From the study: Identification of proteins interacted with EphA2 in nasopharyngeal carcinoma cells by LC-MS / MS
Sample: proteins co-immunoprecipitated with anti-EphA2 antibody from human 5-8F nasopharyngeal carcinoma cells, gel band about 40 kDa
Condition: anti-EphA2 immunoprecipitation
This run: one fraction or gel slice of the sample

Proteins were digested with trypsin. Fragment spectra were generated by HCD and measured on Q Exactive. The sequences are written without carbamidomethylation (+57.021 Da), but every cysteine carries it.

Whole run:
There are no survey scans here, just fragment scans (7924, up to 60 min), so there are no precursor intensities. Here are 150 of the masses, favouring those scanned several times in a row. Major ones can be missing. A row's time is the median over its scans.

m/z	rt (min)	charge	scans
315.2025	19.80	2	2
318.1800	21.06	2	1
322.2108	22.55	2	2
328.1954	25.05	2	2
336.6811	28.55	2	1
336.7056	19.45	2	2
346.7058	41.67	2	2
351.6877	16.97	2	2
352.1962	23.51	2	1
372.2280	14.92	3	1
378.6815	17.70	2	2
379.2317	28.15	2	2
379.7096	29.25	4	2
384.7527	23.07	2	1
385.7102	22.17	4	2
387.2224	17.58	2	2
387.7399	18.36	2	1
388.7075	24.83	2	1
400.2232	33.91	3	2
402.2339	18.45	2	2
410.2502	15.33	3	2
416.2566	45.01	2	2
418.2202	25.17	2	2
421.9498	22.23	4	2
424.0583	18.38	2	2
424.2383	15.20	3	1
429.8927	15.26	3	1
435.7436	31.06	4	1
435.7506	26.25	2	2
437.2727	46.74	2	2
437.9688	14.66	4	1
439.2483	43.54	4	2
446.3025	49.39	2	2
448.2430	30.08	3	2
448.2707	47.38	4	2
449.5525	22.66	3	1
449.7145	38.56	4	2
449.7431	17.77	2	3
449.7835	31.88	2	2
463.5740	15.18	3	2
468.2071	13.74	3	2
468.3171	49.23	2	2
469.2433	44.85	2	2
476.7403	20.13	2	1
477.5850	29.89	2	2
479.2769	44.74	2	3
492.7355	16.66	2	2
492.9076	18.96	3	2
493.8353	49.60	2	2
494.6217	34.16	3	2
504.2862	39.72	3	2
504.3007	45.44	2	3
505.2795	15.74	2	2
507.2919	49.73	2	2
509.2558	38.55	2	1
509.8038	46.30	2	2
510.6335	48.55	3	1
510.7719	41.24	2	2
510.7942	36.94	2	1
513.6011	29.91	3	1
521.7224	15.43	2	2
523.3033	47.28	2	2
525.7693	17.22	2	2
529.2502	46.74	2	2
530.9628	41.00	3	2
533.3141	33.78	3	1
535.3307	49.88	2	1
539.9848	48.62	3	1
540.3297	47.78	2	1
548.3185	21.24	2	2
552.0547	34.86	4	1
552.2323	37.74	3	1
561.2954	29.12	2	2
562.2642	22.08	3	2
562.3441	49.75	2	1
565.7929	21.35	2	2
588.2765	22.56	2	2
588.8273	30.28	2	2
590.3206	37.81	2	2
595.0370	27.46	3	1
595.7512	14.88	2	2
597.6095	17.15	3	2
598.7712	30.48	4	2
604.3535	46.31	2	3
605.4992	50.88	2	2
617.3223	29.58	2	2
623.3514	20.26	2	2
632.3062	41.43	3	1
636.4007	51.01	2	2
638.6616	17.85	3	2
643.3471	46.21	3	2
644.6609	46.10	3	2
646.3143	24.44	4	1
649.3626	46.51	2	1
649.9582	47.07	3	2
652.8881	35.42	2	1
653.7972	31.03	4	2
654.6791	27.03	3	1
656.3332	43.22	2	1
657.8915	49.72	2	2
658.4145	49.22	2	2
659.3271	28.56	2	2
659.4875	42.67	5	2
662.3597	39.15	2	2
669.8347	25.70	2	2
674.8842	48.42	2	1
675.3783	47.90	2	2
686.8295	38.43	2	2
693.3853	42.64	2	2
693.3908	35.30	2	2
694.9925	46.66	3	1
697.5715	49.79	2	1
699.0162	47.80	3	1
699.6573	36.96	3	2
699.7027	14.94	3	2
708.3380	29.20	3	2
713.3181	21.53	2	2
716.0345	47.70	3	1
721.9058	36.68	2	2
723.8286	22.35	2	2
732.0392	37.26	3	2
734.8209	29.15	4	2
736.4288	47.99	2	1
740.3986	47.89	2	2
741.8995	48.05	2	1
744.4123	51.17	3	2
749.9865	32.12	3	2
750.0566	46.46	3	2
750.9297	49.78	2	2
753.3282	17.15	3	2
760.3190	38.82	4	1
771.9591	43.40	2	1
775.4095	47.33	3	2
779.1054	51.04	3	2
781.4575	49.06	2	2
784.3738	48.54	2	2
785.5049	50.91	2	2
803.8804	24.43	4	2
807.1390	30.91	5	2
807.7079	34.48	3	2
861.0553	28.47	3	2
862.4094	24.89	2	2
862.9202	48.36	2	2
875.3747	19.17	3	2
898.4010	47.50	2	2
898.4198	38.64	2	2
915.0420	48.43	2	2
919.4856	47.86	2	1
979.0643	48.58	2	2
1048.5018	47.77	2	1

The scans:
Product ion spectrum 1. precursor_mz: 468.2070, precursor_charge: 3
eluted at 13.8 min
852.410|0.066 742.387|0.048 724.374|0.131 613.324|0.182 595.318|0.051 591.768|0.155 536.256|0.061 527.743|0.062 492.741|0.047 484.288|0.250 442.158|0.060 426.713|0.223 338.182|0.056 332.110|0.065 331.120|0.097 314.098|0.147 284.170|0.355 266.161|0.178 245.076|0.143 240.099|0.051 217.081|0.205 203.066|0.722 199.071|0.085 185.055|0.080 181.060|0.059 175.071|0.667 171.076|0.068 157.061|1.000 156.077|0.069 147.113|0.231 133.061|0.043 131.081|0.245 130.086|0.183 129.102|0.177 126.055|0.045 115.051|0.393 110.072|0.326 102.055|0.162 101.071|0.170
Ranked matches: {"SDESDQQESLHK": 0.99}
Source protein: Translation initiation factor eIF2B subunit beta (EIF2B2, P49770)
Matched peaks: 203.066: b2, 175.071: a2, 284.170: y2, 110.072: imm. H, 484.288: y4, 147.113: y1, 426.713: y7-NH3(2+), 217.081: int ES, 130.086: y1-NH3, 613.324: y5, 266.161: y2-H2O, 129.102: y1-H2O, 101.071: imm. Q, 102.055: imm. E, 591.768: y10-H2O(2+), 314.098: b3-H2O, 245.076: int DE, 199.071: int ES-H2O, 185.055: b2-H2O, 332.110: b3, 527.743: y9-NH3(2+), 536.256: y9(2+), 338.182: int SLH, 595.318: y5-H2O, 492.741: y8(2+)

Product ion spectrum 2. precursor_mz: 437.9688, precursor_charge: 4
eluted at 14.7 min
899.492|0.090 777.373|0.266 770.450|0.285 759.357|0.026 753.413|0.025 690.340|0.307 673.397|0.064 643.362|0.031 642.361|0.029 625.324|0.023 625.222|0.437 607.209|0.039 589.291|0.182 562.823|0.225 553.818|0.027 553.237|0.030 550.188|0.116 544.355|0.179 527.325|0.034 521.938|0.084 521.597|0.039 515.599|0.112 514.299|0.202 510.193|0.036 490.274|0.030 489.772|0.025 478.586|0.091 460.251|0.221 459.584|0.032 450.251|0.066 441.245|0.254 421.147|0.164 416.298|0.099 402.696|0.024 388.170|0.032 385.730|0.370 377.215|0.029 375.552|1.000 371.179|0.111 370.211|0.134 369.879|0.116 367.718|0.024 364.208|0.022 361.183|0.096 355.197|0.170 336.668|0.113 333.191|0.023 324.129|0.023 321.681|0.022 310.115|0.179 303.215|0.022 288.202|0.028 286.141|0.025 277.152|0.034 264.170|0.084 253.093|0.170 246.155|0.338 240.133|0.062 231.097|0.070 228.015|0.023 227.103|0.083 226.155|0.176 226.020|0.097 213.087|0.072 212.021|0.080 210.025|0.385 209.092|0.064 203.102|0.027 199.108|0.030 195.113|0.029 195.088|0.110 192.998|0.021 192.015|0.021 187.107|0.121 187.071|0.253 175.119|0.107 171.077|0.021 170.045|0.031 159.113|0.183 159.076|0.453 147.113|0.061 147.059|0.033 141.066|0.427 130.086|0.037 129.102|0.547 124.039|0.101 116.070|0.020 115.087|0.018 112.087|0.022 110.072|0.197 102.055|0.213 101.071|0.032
Ranked matches: {"GEEGHDPKEPEQLRK": 0.99}
Source protein: Heterogeneous nuclear ribonucleoprotein A3 (HNRNPA3, P51991)
Matched peaks: 375.552: y9(3+), 129.102: y1-H2O, 159.076: a2, 625.222: b6, 385.730: y6(2+), 770.450: y6, 441.245: y7-H2O(2+), 187.071: b2, 562.823: y9(2+), 102.055: imm. E, 514.299: y8(2+), 110.072: imm. H, 310.115: int GHD, 544.355: y4, 226.155: int PK, 355.197: int PKE, 253.093: int HD, 195.088: int GH, 416.298: y3, 478.586: y12(3+), 899.492: y7, 264.170: y4-NH3(2+), 227.103: int EP, 213.087: int DP, 450.251: y7(2+), 209.092: int EP-H2O, 673.397: y5, 147.113: y1, 521.597: y13(3+), 607.209: b6-H2O, 130.086: y1-NH3, 510.193: b5, 527.325: y4-NH3, 101.071: imm. Q, 459.584: y11(3+), 199.108: int EP-CO, 377.215: y6-NH3(2+), 553.818: y9-H2O(2+), 324.129: int EGH, 303.215: y2, 112.087: imm. R-NH3

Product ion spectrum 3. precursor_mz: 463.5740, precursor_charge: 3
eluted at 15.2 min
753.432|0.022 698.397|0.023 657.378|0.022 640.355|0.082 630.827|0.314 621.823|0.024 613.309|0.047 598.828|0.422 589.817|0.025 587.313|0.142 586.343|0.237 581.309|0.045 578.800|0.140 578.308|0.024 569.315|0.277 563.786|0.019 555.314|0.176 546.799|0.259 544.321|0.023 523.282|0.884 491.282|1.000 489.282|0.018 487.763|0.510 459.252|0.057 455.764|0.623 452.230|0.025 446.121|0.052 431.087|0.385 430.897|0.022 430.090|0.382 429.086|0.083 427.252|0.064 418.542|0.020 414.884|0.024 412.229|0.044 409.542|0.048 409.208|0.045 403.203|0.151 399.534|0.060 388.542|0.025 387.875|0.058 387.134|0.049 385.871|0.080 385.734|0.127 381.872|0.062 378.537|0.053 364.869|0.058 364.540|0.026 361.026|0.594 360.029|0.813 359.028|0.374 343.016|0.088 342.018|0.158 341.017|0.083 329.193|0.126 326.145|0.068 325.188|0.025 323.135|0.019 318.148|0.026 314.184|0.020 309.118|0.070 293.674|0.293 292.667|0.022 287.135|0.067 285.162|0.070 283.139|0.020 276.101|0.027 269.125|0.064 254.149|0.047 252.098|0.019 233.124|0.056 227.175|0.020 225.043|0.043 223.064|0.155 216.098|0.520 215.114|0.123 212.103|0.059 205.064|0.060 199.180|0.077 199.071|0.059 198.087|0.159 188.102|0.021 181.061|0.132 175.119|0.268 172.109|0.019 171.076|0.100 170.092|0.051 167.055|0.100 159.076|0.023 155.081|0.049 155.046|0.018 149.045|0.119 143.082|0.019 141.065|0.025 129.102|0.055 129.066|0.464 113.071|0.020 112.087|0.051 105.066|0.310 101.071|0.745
Ranked matches: {"GASQAGM(ox)LAPGTRR": 0.99}
Source protein: Calponin-3 (CNN3, Q15417)
Matched peaks: 491.282: y10-CH4SO(2+), 523.282: y10(2+), 101.071: a2, 455.764: y9-CH4SO(2+), 216.098: b3, 487.763: y9(2+), 129.066: b2, 598.828: y12-CH4SO(2+), 630.827: y12(2+), 293.674: y5(2+), 569.315: y5-NH3, 175.119: y1, 586.343: y5, 555.314: y11-CH4SO(2+), 198.087: b3-H2O, 587.313: y11(2+), 578.800: y11-NH3(2+), 385.734: y7(2+), 329.193: y6(2+), 640.355: y6-NH3, 285.162: y5-NH3(2+), 326.145: b4-H2O, 287.135: int ASQ, 427.252: y8-CH4SO(2+), 269.125: int ASQ-H2O, 459.252: y8(2+), 112.087: imm. R-NH3, 412.229: int PGTR, 276.101: int AGM(ox), 318.148: int GM(ox)L, 578.308: y11-H2O(2+), 621.823: y12-H2O(2+), 753.432: y7-NH3, 657.378: y6, 188.102: a3

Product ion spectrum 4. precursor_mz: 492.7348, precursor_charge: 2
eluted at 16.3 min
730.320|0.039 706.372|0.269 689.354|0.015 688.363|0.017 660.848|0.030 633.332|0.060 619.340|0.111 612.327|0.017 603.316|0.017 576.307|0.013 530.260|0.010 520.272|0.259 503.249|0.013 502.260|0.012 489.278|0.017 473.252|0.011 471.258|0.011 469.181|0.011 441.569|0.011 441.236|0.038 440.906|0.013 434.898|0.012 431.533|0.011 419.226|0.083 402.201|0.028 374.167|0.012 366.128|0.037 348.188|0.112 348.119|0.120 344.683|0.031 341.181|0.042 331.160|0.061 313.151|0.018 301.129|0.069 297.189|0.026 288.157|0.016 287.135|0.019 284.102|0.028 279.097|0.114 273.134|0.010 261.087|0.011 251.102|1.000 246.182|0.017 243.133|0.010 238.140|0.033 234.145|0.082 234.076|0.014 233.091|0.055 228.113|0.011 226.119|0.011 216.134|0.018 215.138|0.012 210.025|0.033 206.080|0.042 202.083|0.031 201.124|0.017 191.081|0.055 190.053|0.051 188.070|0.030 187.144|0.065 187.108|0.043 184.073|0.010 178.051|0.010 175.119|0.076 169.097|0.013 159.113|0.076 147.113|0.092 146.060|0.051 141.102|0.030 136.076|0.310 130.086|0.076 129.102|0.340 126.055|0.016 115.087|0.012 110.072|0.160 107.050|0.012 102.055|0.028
Ranked matches: {"DYSVTANSK": 0.99}
Source protein: L-lactate dehydrogenase B chain (LDHB, P07195)
Matched peaks: 251.102: a2, 129.102: y1-H2O, 136.076: imm. Y, 706.372: y7, 520.272: y5, 348.119: b3-H2O, 279.097: b2, 348.188: y3, 619.340: y6, 147.113: y1, 419.226: y4, 234.145: y2, 130.086: y1-NH3, 159.113: int SV-CO, 331.160: y3-NH3, 187.108: int SV, 366.128: b3, 202.083: int NS, 344.683: y7-H2O(2+), 402.201: y4-NH3, 287.135: int TAN, 216.134: y2-H2O, 688.363: y7-H2O, 201.124: int VT, 288.157: int SVT, 169.097: int SV-H2O, 503.249: y5-NH3, 374.167: int TANS, 502.260: y5-H2O, 261.087: b2-H2O, 184.073: int NS-H2O

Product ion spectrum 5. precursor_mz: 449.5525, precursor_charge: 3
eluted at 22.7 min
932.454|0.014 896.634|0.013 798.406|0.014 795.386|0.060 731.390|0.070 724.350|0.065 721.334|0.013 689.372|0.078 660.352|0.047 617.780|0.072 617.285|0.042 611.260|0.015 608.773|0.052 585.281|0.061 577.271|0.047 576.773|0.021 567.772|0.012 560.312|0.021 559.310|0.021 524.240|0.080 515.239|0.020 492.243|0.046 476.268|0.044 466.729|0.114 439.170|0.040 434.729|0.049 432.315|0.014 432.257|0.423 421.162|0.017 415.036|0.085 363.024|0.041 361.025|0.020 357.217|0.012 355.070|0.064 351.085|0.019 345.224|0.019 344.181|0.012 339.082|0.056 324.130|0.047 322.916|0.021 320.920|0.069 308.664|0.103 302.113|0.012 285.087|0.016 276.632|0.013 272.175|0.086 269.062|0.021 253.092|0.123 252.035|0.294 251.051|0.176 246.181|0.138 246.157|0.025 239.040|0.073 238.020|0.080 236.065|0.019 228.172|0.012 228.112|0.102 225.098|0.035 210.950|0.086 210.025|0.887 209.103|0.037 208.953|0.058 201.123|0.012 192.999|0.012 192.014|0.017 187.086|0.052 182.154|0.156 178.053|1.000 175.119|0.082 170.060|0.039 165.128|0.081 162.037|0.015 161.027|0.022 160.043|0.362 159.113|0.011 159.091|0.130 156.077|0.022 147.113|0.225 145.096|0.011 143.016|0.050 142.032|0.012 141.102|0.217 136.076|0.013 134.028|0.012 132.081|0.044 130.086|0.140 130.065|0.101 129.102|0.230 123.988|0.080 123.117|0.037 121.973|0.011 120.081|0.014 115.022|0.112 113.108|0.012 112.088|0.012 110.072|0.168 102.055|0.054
Ranked matches: {"LWDHATM(ox)TEVK": 0.99}
Source protein: Serine-threonine kinase receptor-associated protein (STRAP, Q9Y3F4)
Matched peaks: 129.102: y1-H2O, 147.113: y1, 110.072: imm. H, 130.086: y1-NH3, 246.181: y2, 159.091: imm. W, 466.729: y8(2+), 272.175: a2, 524.240: y9(2+), 731.390: y7-CH4SO, 724.350: b6, 585.281: y10-CH4SO(2+), 795.386: y7, 102.055: imm. E, 608.773: y10-NH3(2+), 434.729: y8-CH4SO(2+), 660.352: y6-CH4SO, 492.243: y9-CH4SO(2+), 476.268: y4, 617.285: y10(2+), 559.310: y5-CH4SO, 515.239: y9-H2O(2+), 932.454: y8, 276.632: b4(2+), 357.217: y3-H2O, 228.172: y2-H2O

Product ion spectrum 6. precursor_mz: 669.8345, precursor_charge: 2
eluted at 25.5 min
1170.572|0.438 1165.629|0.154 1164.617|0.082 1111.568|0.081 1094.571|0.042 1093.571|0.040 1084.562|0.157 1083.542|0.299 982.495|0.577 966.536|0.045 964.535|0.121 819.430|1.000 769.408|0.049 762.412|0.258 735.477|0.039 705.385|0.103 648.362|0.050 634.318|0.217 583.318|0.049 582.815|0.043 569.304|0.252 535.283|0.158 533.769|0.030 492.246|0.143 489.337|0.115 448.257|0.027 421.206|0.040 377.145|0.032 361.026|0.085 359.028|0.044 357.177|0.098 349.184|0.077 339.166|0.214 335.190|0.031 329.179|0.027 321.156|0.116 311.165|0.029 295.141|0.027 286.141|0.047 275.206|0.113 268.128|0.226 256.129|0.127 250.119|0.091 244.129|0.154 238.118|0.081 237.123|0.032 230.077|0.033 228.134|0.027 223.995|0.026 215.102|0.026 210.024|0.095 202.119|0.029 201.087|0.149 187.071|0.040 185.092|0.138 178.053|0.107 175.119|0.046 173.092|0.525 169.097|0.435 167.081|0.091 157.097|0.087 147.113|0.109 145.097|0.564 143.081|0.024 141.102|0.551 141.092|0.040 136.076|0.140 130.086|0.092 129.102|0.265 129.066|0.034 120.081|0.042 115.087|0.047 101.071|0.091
Ranked matches: {"APSTYGGGLSVSSR": 0.99}
Source protein: Keratin, type I cytoskeletal 16 (KRT16, P08779) (or a close relative), a common contaminant
Matched peaks: 819.430: y9, 982.495: y10, 141.102: a2, 1170.572: y12, 169.097: b2, 1083.542: y11, 762.412: y8, 268.128: int PST-H2O, 634.318: y13(2+), 339.166: b4-H2O, 535.283: y5, 136.076: imm. Y, 185.092: int PS, 256.129: b3, 705.385: y7, 357.177: b4, 167.081: int PS-H2O, 157.097: int PS-CO, 238.118: b3-H2O, 349.184: y3, 648.362: y6, 286.141: int PST, 175.119: y1, 329.179: a4, 228.134: a3

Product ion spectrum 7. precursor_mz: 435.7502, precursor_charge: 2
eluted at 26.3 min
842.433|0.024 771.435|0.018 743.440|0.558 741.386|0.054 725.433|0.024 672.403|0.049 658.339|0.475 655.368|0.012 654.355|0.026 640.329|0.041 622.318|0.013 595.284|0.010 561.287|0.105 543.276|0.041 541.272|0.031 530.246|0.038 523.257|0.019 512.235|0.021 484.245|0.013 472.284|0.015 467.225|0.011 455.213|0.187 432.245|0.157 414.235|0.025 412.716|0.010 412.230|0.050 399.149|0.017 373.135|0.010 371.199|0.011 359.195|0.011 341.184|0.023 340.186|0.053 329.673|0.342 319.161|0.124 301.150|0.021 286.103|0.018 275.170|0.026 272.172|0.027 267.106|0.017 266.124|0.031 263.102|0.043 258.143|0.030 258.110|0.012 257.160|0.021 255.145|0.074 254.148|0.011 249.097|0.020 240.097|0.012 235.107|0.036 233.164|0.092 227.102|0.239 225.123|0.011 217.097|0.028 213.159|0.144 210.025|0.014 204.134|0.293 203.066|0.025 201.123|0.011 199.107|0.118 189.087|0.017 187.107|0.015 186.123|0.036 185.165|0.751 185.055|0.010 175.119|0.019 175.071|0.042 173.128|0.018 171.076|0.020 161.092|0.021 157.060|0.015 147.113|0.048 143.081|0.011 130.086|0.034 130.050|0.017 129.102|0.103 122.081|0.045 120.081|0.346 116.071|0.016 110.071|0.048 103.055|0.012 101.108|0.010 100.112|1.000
Ranked matches: {"VIPELN(deam)GK": 0.99}
Source protein: Glyceraldehyde-3-phosphate dehydrogenase (GAPDH, P04406)
Matched peaks: 185.165: a2, 658.339: y6, 329.673: y6(2+), 204.134: y2, 455.213: int PELN(deam), 432.245: y4, 213.159: b2, 319.161: y3, 561.287: y5, 129.102: y1-H2O, 340.186: int IPE, 147.113: y1, 640.329: y6-H2O, 543.276: y5-H2O, 186.123: y2-H2O, 130.086: y1-NH3, 414.235: y4-H2O, 512.235: int PELN(deam)G, 301.150: y3-H2O, 187.107: y2-NH3, 101.108: imm. K

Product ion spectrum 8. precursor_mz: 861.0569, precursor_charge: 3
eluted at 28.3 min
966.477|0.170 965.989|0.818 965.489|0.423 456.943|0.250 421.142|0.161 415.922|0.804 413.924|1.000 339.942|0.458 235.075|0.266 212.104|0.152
Ranked matches: {"M(ox)SGECAPNVSVSVSTSHTTISGGGSR": 0.60, "other": 0.40}
Source protein: Keratin, type II cytoskeletal 1 (KRT1, P04264) (or a close relative), a common contaminant, if the peptide is right
Matched peaks: 965.989: y20(2+) M+1, 965.489: y20(2+), 235.075: b2, 421.142: b4

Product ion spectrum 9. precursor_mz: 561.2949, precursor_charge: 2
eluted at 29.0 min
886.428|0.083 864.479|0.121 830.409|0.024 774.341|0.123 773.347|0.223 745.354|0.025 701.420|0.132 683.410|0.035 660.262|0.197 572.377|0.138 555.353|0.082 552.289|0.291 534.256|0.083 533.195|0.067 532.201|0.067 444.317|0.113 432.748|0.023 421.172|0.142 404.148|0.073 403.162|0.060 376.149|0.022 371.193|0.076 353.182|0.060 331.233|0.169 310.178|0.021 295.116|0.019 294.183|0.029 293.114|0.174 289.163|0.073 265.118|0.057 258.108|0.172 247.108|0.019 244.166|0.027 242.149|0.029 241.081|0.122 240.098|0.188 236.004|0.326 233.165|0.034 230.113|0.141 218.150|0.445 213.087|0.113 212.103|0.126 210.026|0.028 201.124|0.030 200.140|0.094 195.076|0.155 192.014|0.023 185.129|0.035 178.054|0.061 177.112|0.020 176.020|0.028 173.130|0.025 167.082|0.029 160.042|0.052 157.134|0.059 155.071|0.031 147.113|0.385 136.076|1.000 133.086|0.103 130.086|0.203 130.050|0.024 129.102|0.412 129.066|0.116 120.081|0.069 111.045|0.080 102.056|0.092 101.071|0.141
Ranked matches: {"QEYEQLIAK": 0.99}
Source protein: Keratin, type I cytoskeletal 9 (KRT9, P35527) (or a close relative), a common contaminant
Matched peaks: 136.076: imm. Y, 218.150: y2, 129.102: y1-H2O, 147.113: y1, 552.289: precursor-H2O(2+), 773.347: b6-H2O, 130.086: y1-NH3, 660.262: b5-H2O, 240.098: b2-H2O, 293.114: int EY, 258.108: b2, 331.233: y3, 421.172: b3, 101.071: a1, 230.113: a2, 572.377: y5, 701.420: y6, 241.081: b2-NH3, 864.479: y7, 444.317: y4, 200.140: y2-H2O, 102.056: imm. E, 886.428: b7-H2O, 534.256: int YEQL, 555.353: y5-NH3, 371.193: int EQL, 404.148: b3-NH3, 532.201: b4-H2O, 353.182: int EQL-H2O, 403.162: b3-H2O, 157.134: int IA-CO, 265.118: int EY-CO, 185.129: int IA, 683.410: y6-H2O, 201.124: y2-NH3, 242.149: int QL, 432.748: y7(2+)

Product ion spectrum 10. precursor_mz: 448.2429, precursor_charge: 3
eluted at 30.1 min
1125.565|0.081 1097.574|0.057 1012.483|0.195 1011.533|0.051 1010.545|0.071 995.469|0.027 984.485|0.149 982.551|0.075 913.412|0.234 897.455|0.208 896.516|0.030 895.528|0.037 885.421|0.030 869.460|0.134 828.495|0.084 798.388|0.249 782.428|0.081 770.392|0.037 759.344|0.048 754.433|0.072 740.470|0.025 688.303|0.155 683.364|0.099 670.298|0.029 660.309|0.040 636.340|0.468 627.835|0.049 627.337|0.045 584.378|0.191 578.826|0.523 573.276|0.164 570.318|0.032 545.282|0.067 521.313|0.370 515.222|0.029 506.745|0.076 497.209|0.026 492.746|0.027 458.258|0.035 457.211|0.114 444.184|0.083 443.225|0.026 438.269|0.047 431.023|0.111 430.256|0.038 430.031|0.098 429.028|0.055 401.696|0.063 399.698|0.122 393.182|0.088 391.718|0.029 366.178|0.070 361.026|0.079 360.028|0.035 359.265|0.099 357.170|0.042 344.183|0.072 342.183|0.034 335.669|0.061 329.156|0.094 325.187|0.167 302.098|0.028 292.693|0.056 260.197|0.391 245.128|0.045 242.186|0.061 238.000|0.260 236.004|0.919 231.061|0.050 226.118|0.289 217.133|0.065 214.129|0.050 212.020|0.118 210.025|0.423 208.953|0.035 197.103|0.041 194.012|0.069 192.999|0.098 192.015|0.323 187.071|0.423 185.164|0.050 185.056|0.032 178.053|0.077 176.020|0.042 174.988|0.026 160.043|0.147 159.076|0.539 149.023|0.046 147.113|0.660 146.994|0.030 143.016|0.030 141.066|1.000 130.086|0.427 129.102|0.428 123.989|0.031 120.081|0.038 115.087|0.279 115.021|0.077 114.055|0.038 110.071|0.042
Ranked matches: {"ADDGRPFPQVIK": 0.99}
Source protein: Fructose-bisphosphate aldolase A (ALDOA, P04075)
Matched peaks: 147.113: y1, 159.076: a2, 578.826: y10(2+), 636.340: y11(2+), 129.102: y1-H2O, 130.086: y1-NH3, 187.071: b2, 260.197: y2, 521.313: y9(2+), 584.378: y5, 325.187: int PQV, 359.265: y3, 329.156: int DGR, 828.495: y7, 444.184: int DDGR, 242.186: y2-H2O, 292.693: y5(2+), 627.835: y11-H2O(2+) M+1, 759.344: b7, 438.269: int PQVI, 627.337: y11-H2O(2+), 120.081: imm. F, 342.183: int PFP, 570.318: y10-NH3(2+), 515.222: b5, 302.098: b3, 497.209: b5-H2O

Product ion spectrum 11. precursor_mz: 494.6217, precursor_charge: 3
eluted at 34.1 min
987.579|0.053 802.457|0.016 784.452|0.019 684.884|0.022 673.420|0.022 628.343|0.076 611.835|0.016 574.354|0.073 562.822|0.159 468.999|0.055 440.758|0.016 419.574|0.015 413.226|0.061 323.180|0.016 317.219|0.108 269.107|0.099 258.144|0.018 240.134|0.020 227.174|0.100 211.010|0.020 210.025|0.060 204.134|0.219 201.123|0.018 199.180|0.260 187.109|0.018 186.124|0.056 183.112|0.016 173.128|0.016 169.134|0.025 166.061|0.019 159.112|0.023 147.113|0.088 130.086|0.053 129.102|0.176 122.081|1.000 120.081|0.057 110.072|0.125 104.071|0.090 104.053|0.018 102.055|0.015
Ranked matches: {"LLMHGKEVGSIIGK": 0.99}
Source protein: Poly(rC)-binding protein 1 (PCBP1, Q15365) (or a close relative)
Matched peaks: 199.180: a2, 204.134: y2, 129.102: y1-H2O, 562.822: y11(2+), 110.072: imm. H, 317.219: y3, 227.174: b2, 269.107: int MH, 147.113: y1, 628.343: y12(2+), 574.354: y6, 186.124: y2-H2O, 987.579: y10, 130.086: y1-NH3, 159.112: y3(2+), 673.420: y7, 684.884: y13(2+), 240.134: int KE-H2O, 784.452: y8-H2O, 201.123: int SI, 258.144: int KE, 187.109: y2-NH3, 104.053: imm. M, 183.112: int SI-H2O, 173.128: int SI-CO, 323.180: int HGK, 802.457: y8, 102.055: imm. E

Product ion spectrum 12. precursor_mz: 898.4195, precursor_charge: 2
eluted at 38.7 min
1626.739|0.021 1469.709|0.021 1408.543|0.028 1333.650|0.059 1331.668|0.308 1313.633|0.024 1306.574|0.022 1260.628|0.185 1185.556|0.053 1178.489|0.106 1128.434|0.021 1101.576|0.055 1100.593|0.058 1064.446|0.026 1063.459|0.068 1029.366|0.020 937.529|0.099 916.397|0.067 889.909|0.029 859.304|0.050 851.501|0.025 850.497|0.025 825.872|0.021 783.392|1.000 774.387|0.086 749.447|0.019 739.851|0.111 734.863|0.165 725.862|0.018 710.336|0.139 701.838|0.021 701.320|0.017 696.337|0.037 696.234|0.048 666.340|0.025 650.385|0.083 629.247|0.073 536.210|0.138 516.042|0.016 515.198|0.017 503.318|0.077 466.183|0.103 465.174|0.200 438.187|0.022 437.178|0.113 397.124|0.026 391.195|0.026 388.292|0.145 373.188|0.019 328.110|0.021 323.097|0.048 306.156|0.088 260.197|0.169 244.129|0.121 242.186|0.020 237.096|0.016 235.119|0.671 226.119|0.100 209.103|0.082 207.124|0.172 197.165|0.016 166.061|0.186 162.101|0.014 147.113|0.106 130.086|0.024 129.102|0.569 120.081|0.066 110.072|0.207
Ranked matches: {"DDPHACYSTVFDKLK": 0.99}
Source protein: Albumin (ALB, P02769, Bos taurus), a common contaminant
Matched peaks: 783.392: y13(2+), 235.119: int PH, 129.102: y1-H2O, 1331.668: y11, 110.072: imm. H, 465.174: b4, 1260.628: y10, 207.124: int PH-CO, 260.197: y2, 734.863: y12(2+), 388.292: y3, 536.210: b5, 244.129: int DK, 437.178: a4, 147.113: y1, 466.183: int PHAC, 937.529: y8, 306.156: int PHA, 774.387: y13-H2O(2+), 650.385: y5, 209.103: int HA, 503.318: y4, 629.247: int PHACY, 120.081: imm. F, 1100.593: y9, 859.304: b7, 696.234: b6, 889.909: precursor-NH3(2+), 1408.543: b12, 391.195: int FDK, 851.501: y7 M+1, 850.497: y7, 666.340: y11(2+), 130.086: y1-NH3, 1128.434: b10-H2O, 328.110: b3, 1029.366: b9-H2O, 242.186: y2-H2O, 749.447: y6, 725.862: y12-H2O(2+), 515.198: b9-H2O(2+)

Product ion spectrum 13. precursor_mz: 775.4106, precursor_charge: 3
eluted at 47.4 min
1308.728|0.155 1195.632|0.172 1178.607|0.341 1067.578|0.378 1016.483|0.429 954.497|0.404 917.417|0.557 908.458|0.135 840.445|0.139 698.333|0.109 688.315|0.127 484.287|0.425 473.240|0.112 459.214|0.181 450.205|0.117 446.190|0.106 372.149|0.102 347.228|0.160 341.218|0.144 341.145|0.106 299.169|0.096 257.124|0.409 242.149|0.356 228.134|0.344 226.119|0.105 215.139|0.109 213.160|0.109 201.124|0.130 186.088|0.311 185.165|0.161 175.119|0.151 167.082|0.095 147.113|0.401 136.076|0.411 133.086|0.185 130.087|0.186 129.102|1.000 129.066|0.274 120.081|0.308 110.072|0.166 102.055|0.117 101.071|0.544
Ranked matches: {"SDKDLETQVIQLNEQVHSLK": 0.99}
Source protein: Microtubule-associated protein RP/EB family member 2 (MAPRE2, Q15555)
Matched peaks: 129.102: y1-H2O, 917.417: b8, 101.071: imm. Q, 1016.483: b9, 484.287: y4, 954.497: y8, 147.113: y1, 1067.578: y9, 242.149: int IQ, 228.134: int QV, 1178.607: y10-NH3, 130.087: y1-NH3, 459.214: b8(2+), 1195.632: y10, 110.072: imm. H, 185.165: int VI-CO, 347.228: y3, 1308.728: y11, 341.218: int QVI, 840.445: y7, 201.124: int SL, 688.315: b6, 102.055: imm. E, 450.205: b8-H2O(2+), 213.160: int VI, 446.190: b4, 372.149: int NEQ

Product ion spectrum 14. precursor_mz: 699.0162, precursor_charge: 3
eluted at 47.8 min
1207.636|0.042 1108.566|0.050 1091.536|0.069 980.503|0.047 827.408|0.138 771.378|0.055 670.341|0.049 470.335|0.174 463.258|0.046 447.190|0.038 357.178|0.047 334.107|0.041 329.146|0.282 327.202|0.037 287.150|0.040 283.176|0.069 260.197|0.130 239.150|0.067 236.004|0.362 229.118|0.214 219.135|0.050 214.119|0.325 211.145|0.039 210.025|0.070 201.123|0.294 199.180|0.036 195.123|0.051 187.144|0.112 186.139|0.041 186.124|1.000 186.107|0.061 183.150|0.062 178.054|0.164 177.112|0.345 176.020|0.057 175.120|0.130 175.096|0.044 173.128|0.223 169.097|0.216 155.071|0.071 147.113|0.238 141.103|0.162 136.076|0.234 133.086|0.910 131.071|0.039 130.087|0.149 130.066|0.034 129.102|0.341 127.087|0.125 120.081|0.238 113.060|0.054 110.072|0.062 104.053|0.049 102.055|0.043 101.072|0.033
Ranked matches: {"NVDLLSDMVQEHDEPILK": 0.99}
Source protein: Nucleosome assembly protein 1-like 1 (NAP1L1, P55209)
Matched peaks: 186.124: a2, 129.102: y1-H2O, 214.119: b2, 329.146: b3, 147.113: y1, 470.335: y4, 130.087: y1-NH3, 827.408: y14(2+), 260.197: y2, 187.144: y3(2+), 1091.536: y9-NH3, 110.072: imm. H, 1108.566: y9, 104.053: imm. M, 980.503: y8, 357.178: int VQE, 102.055: imm. E, 1207.636: y10, 334.107: int SDM, 447.190: int LSDM, 101.072: imm. Q

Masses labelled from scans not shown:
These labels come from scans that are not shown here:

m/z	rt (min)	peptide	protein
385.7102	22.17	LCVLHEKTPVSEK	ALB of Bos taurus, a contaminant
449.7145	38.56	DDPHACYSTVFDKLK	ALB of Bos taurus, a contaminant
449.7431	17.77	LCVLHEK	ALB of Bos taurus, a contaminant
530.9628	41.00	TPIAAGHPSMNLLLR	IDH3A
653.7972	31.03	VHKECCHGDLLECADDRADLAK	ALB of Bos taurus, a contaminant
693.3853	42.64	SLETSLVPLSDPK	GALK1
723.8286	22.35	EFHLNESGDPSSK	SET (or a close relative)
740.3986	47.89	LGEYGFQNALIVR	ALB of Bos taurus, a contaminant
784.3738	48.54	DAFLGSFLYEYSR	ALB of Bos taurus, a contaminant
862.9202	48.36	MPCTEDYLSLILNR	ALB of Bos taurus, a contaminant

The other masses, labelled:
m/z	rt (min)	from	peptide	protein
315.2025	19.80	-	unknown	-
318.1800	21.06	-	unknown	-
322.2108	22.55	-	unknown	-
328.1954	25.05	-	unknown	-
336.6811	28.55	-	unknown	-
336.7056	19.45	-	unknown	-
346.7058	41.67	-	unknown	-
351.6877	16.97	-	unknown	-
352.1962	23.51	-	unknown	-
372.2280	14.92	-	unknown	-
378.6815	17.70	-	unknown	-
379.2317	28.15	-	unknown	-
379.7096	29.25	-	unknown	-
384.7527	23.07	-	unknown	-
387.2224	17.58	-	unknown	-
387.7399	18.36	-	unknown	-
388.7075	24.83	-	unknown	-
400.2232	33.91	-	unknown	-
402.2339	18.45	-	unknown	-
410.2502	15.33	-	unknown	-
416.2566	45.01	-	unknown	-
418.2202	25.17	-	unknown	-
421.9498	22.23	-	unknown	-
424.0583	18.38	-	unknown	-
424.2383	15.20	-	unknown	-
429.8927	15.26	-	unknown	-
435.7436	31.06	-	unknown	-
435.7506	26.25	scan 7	VIPELN(deam)GK	GAPDH
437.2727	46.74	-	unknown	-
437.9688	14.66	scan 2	GEEGHDPKEPEQLRK	HNRNPA3
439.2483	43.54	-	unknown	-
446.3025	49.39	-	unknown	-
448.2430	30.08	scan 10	ADDGRPFPQVIK	ALDOA
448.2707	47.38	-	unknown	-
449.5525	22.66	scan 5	LWDHATM(ox)TEVK	STRAP
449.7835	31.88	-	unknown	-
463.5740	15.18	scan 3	GASQAGM(ox)LAPGTRR	CNN3
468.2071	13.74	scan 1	SDESDQQESLHK	EIF2B2
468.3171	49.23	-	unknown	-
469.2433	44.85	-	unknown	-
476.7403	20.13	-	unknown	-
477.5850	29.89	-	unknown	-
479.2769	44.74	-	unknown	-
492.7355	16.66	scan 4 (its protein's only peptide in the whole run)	DYSVTANSK	LDHB (rests on one peptide)
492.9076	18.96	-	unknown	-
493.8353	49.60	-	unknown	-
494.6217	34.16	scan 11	LLMHGKEVGSIIGK	PCBP1 (or a close relative)
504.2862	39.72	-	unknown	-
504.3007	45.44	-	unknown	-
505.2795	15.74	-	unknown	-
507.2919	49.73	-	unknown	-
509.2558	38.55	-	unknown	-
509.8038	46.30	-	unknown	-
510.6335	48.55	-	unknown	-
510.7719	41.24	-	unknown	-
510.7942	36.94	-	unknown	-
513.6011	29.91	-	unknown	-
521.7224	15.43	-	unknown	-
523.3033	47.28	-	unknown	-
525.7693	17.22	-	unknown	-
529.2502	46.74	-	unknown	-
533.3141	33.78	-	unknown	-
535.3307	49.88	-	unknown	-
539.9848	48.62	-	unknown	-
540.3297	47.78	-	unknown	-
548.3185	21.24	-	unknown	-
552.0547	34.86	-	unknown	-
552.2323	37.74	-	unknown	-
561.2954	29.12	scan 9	QEYEQLIAK	KRT9 (or a close relative), a contaminant
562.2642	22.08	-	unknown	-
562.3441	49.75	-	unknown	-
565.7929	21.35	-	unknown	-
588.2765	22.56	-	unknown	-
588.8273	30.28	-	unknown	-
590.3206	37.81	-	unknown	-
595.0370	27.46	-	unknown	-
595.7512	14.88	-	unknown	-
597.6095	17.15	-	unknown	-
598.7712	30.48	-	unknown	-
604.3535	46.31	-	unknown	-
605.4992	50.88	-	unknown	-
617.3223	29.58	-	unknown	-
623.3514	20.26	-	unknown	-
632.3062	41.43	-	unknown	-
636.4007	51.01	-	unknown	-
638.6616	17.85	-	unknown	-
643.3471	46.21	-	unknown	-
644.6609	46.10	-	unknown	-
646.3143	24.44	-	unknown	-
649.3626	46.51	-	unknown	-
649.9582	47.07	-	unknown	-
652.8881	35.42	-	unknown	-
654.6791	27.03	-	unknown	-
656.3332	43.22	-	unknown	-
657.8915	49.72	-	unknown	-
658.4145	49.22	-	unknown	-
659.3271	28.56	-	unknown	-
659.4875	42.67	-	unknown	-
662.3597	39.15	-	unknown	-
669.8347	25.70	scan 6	APSTYGGGLSVSSR	KRT16 (or a close relative), a contaminant
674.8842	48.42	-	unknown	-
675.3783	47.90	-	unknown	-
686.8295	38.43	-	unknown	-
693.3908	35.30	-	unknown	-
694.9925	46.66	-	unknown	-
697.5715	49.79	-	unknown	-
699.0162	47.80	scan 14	NVDLLSDMVQEHDEPILK	NAP1L1
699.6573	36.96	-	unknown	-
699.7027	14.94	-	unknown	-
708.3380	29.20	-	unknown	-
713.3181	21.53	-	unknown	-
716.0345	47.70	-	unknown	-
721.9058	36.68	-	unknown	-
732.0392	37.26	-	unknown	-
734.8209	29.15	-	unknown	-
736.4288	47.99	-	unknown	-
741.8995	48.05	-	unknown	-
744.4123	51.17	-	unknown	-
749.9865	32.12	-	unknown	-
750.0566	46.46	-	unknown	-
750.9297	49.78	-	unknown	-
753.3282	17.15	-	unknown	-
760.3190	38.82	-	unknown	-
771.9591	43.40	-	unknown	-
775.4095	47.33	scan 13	SDKDLETQVIQLNEQVHSLK	MAPRE2
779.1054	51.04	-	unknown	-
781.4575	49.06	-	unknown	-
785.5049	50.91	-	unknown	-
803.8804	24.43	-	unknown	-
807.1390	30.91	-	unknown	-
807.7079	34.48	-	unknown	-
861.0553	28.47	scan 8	M(ox)SGECAPNVSVSVSTSHTTISGGGSR (uncertain)	KRT1 (or a close relative), a contaminant, if the peptide is right
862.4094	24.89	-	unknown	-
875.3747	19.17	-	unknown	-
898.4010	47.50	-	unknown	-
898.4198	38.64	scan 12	DDPHACYSTVFDKLK	ALB of Bos taurus, a contaminant
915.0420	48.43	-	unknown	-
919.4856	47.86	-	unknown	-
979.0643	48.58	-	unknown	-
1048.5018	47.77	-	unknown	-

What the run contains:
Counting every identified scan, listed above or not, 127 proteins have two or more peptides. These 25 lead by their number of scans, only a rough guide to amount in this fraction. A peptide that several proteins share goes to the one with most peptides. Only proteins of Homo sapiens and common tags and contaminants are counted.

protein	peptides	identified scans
Albumin (ALB, P02769, Bos taurus), a common contaminant	65	127
Keratin, type II cytoskeletal 1 (KRT1, P04264), a common contaminant	38	46
Keratin, type I cytoskeletal 10 (KRT10, P13645), a common contaminant	28	37
Keratin, type II cytoskeletal 2 epidermal (KRT2, P35908), a common contaminant	22	26
Fructose-bisphosphate aldolase A (ALDOA, P04075)	16	25
Heterogeneous nuclear ribonucleoprotein A3 (HNRNPA3, P51991)	15	22
Keratin, type I cytoskeletal 9 (KRT9, P35527), a common contaminant	16	21
Nucleophosmin (NPM1, P06748)	13	21
Glyceraldehyde-3-phosphate dehydrogenase (GAPDH, P04406)	9	17
Serine/threonine-protein phosphatase PP1-alpha catalytic subunit (PPP1CA, P62136)	12	16
Eukaryotic translation initiation factor 3 subunit I (EIF3I, Q13347)	11	16
Eukaryotic translation initiation factor 2 subunit 1 (EIF2S1, P05198)	13	15
Serine-threonine kinase receptor-associated protein (STRAP, Q9Y3F4)	11	14
Actin, cytoplasmic 2 (ACTG1, P63261) (or a close relative)	12	13
rRNA 2'-O-methyltransferase fibrillarin (FBL, P22087)	10	12
Trypsin (P00761, Sus scrofa), a common contaminant	3	12
Albumin (ALB, P02768)	10	11
Keratin, type I cytoskeletal 16 (KRT16, P08779), a common contaminant	10	10
Transaldolase (TALDO1, P37837)	9	10
Elongation factor 1-alpha 1 (EEF1A1, P68104) (or a close relative)	8	10
Calponin-3 (CNN3, Q15417)	8	10
26S proteasome non-ATPase regulatory subunit 7 (PSMD7, P51665)	6	10
Small ribosomal subunit protein uS2 (RPSA, P08865)	8	9
Aldo-keto reductase family 1 member A1 (AKR1A1, P14550)	7	9
Serine/threonine-protein phosphatase PP1-beta catalytic subunit (PPP1CB, P62140)	6	9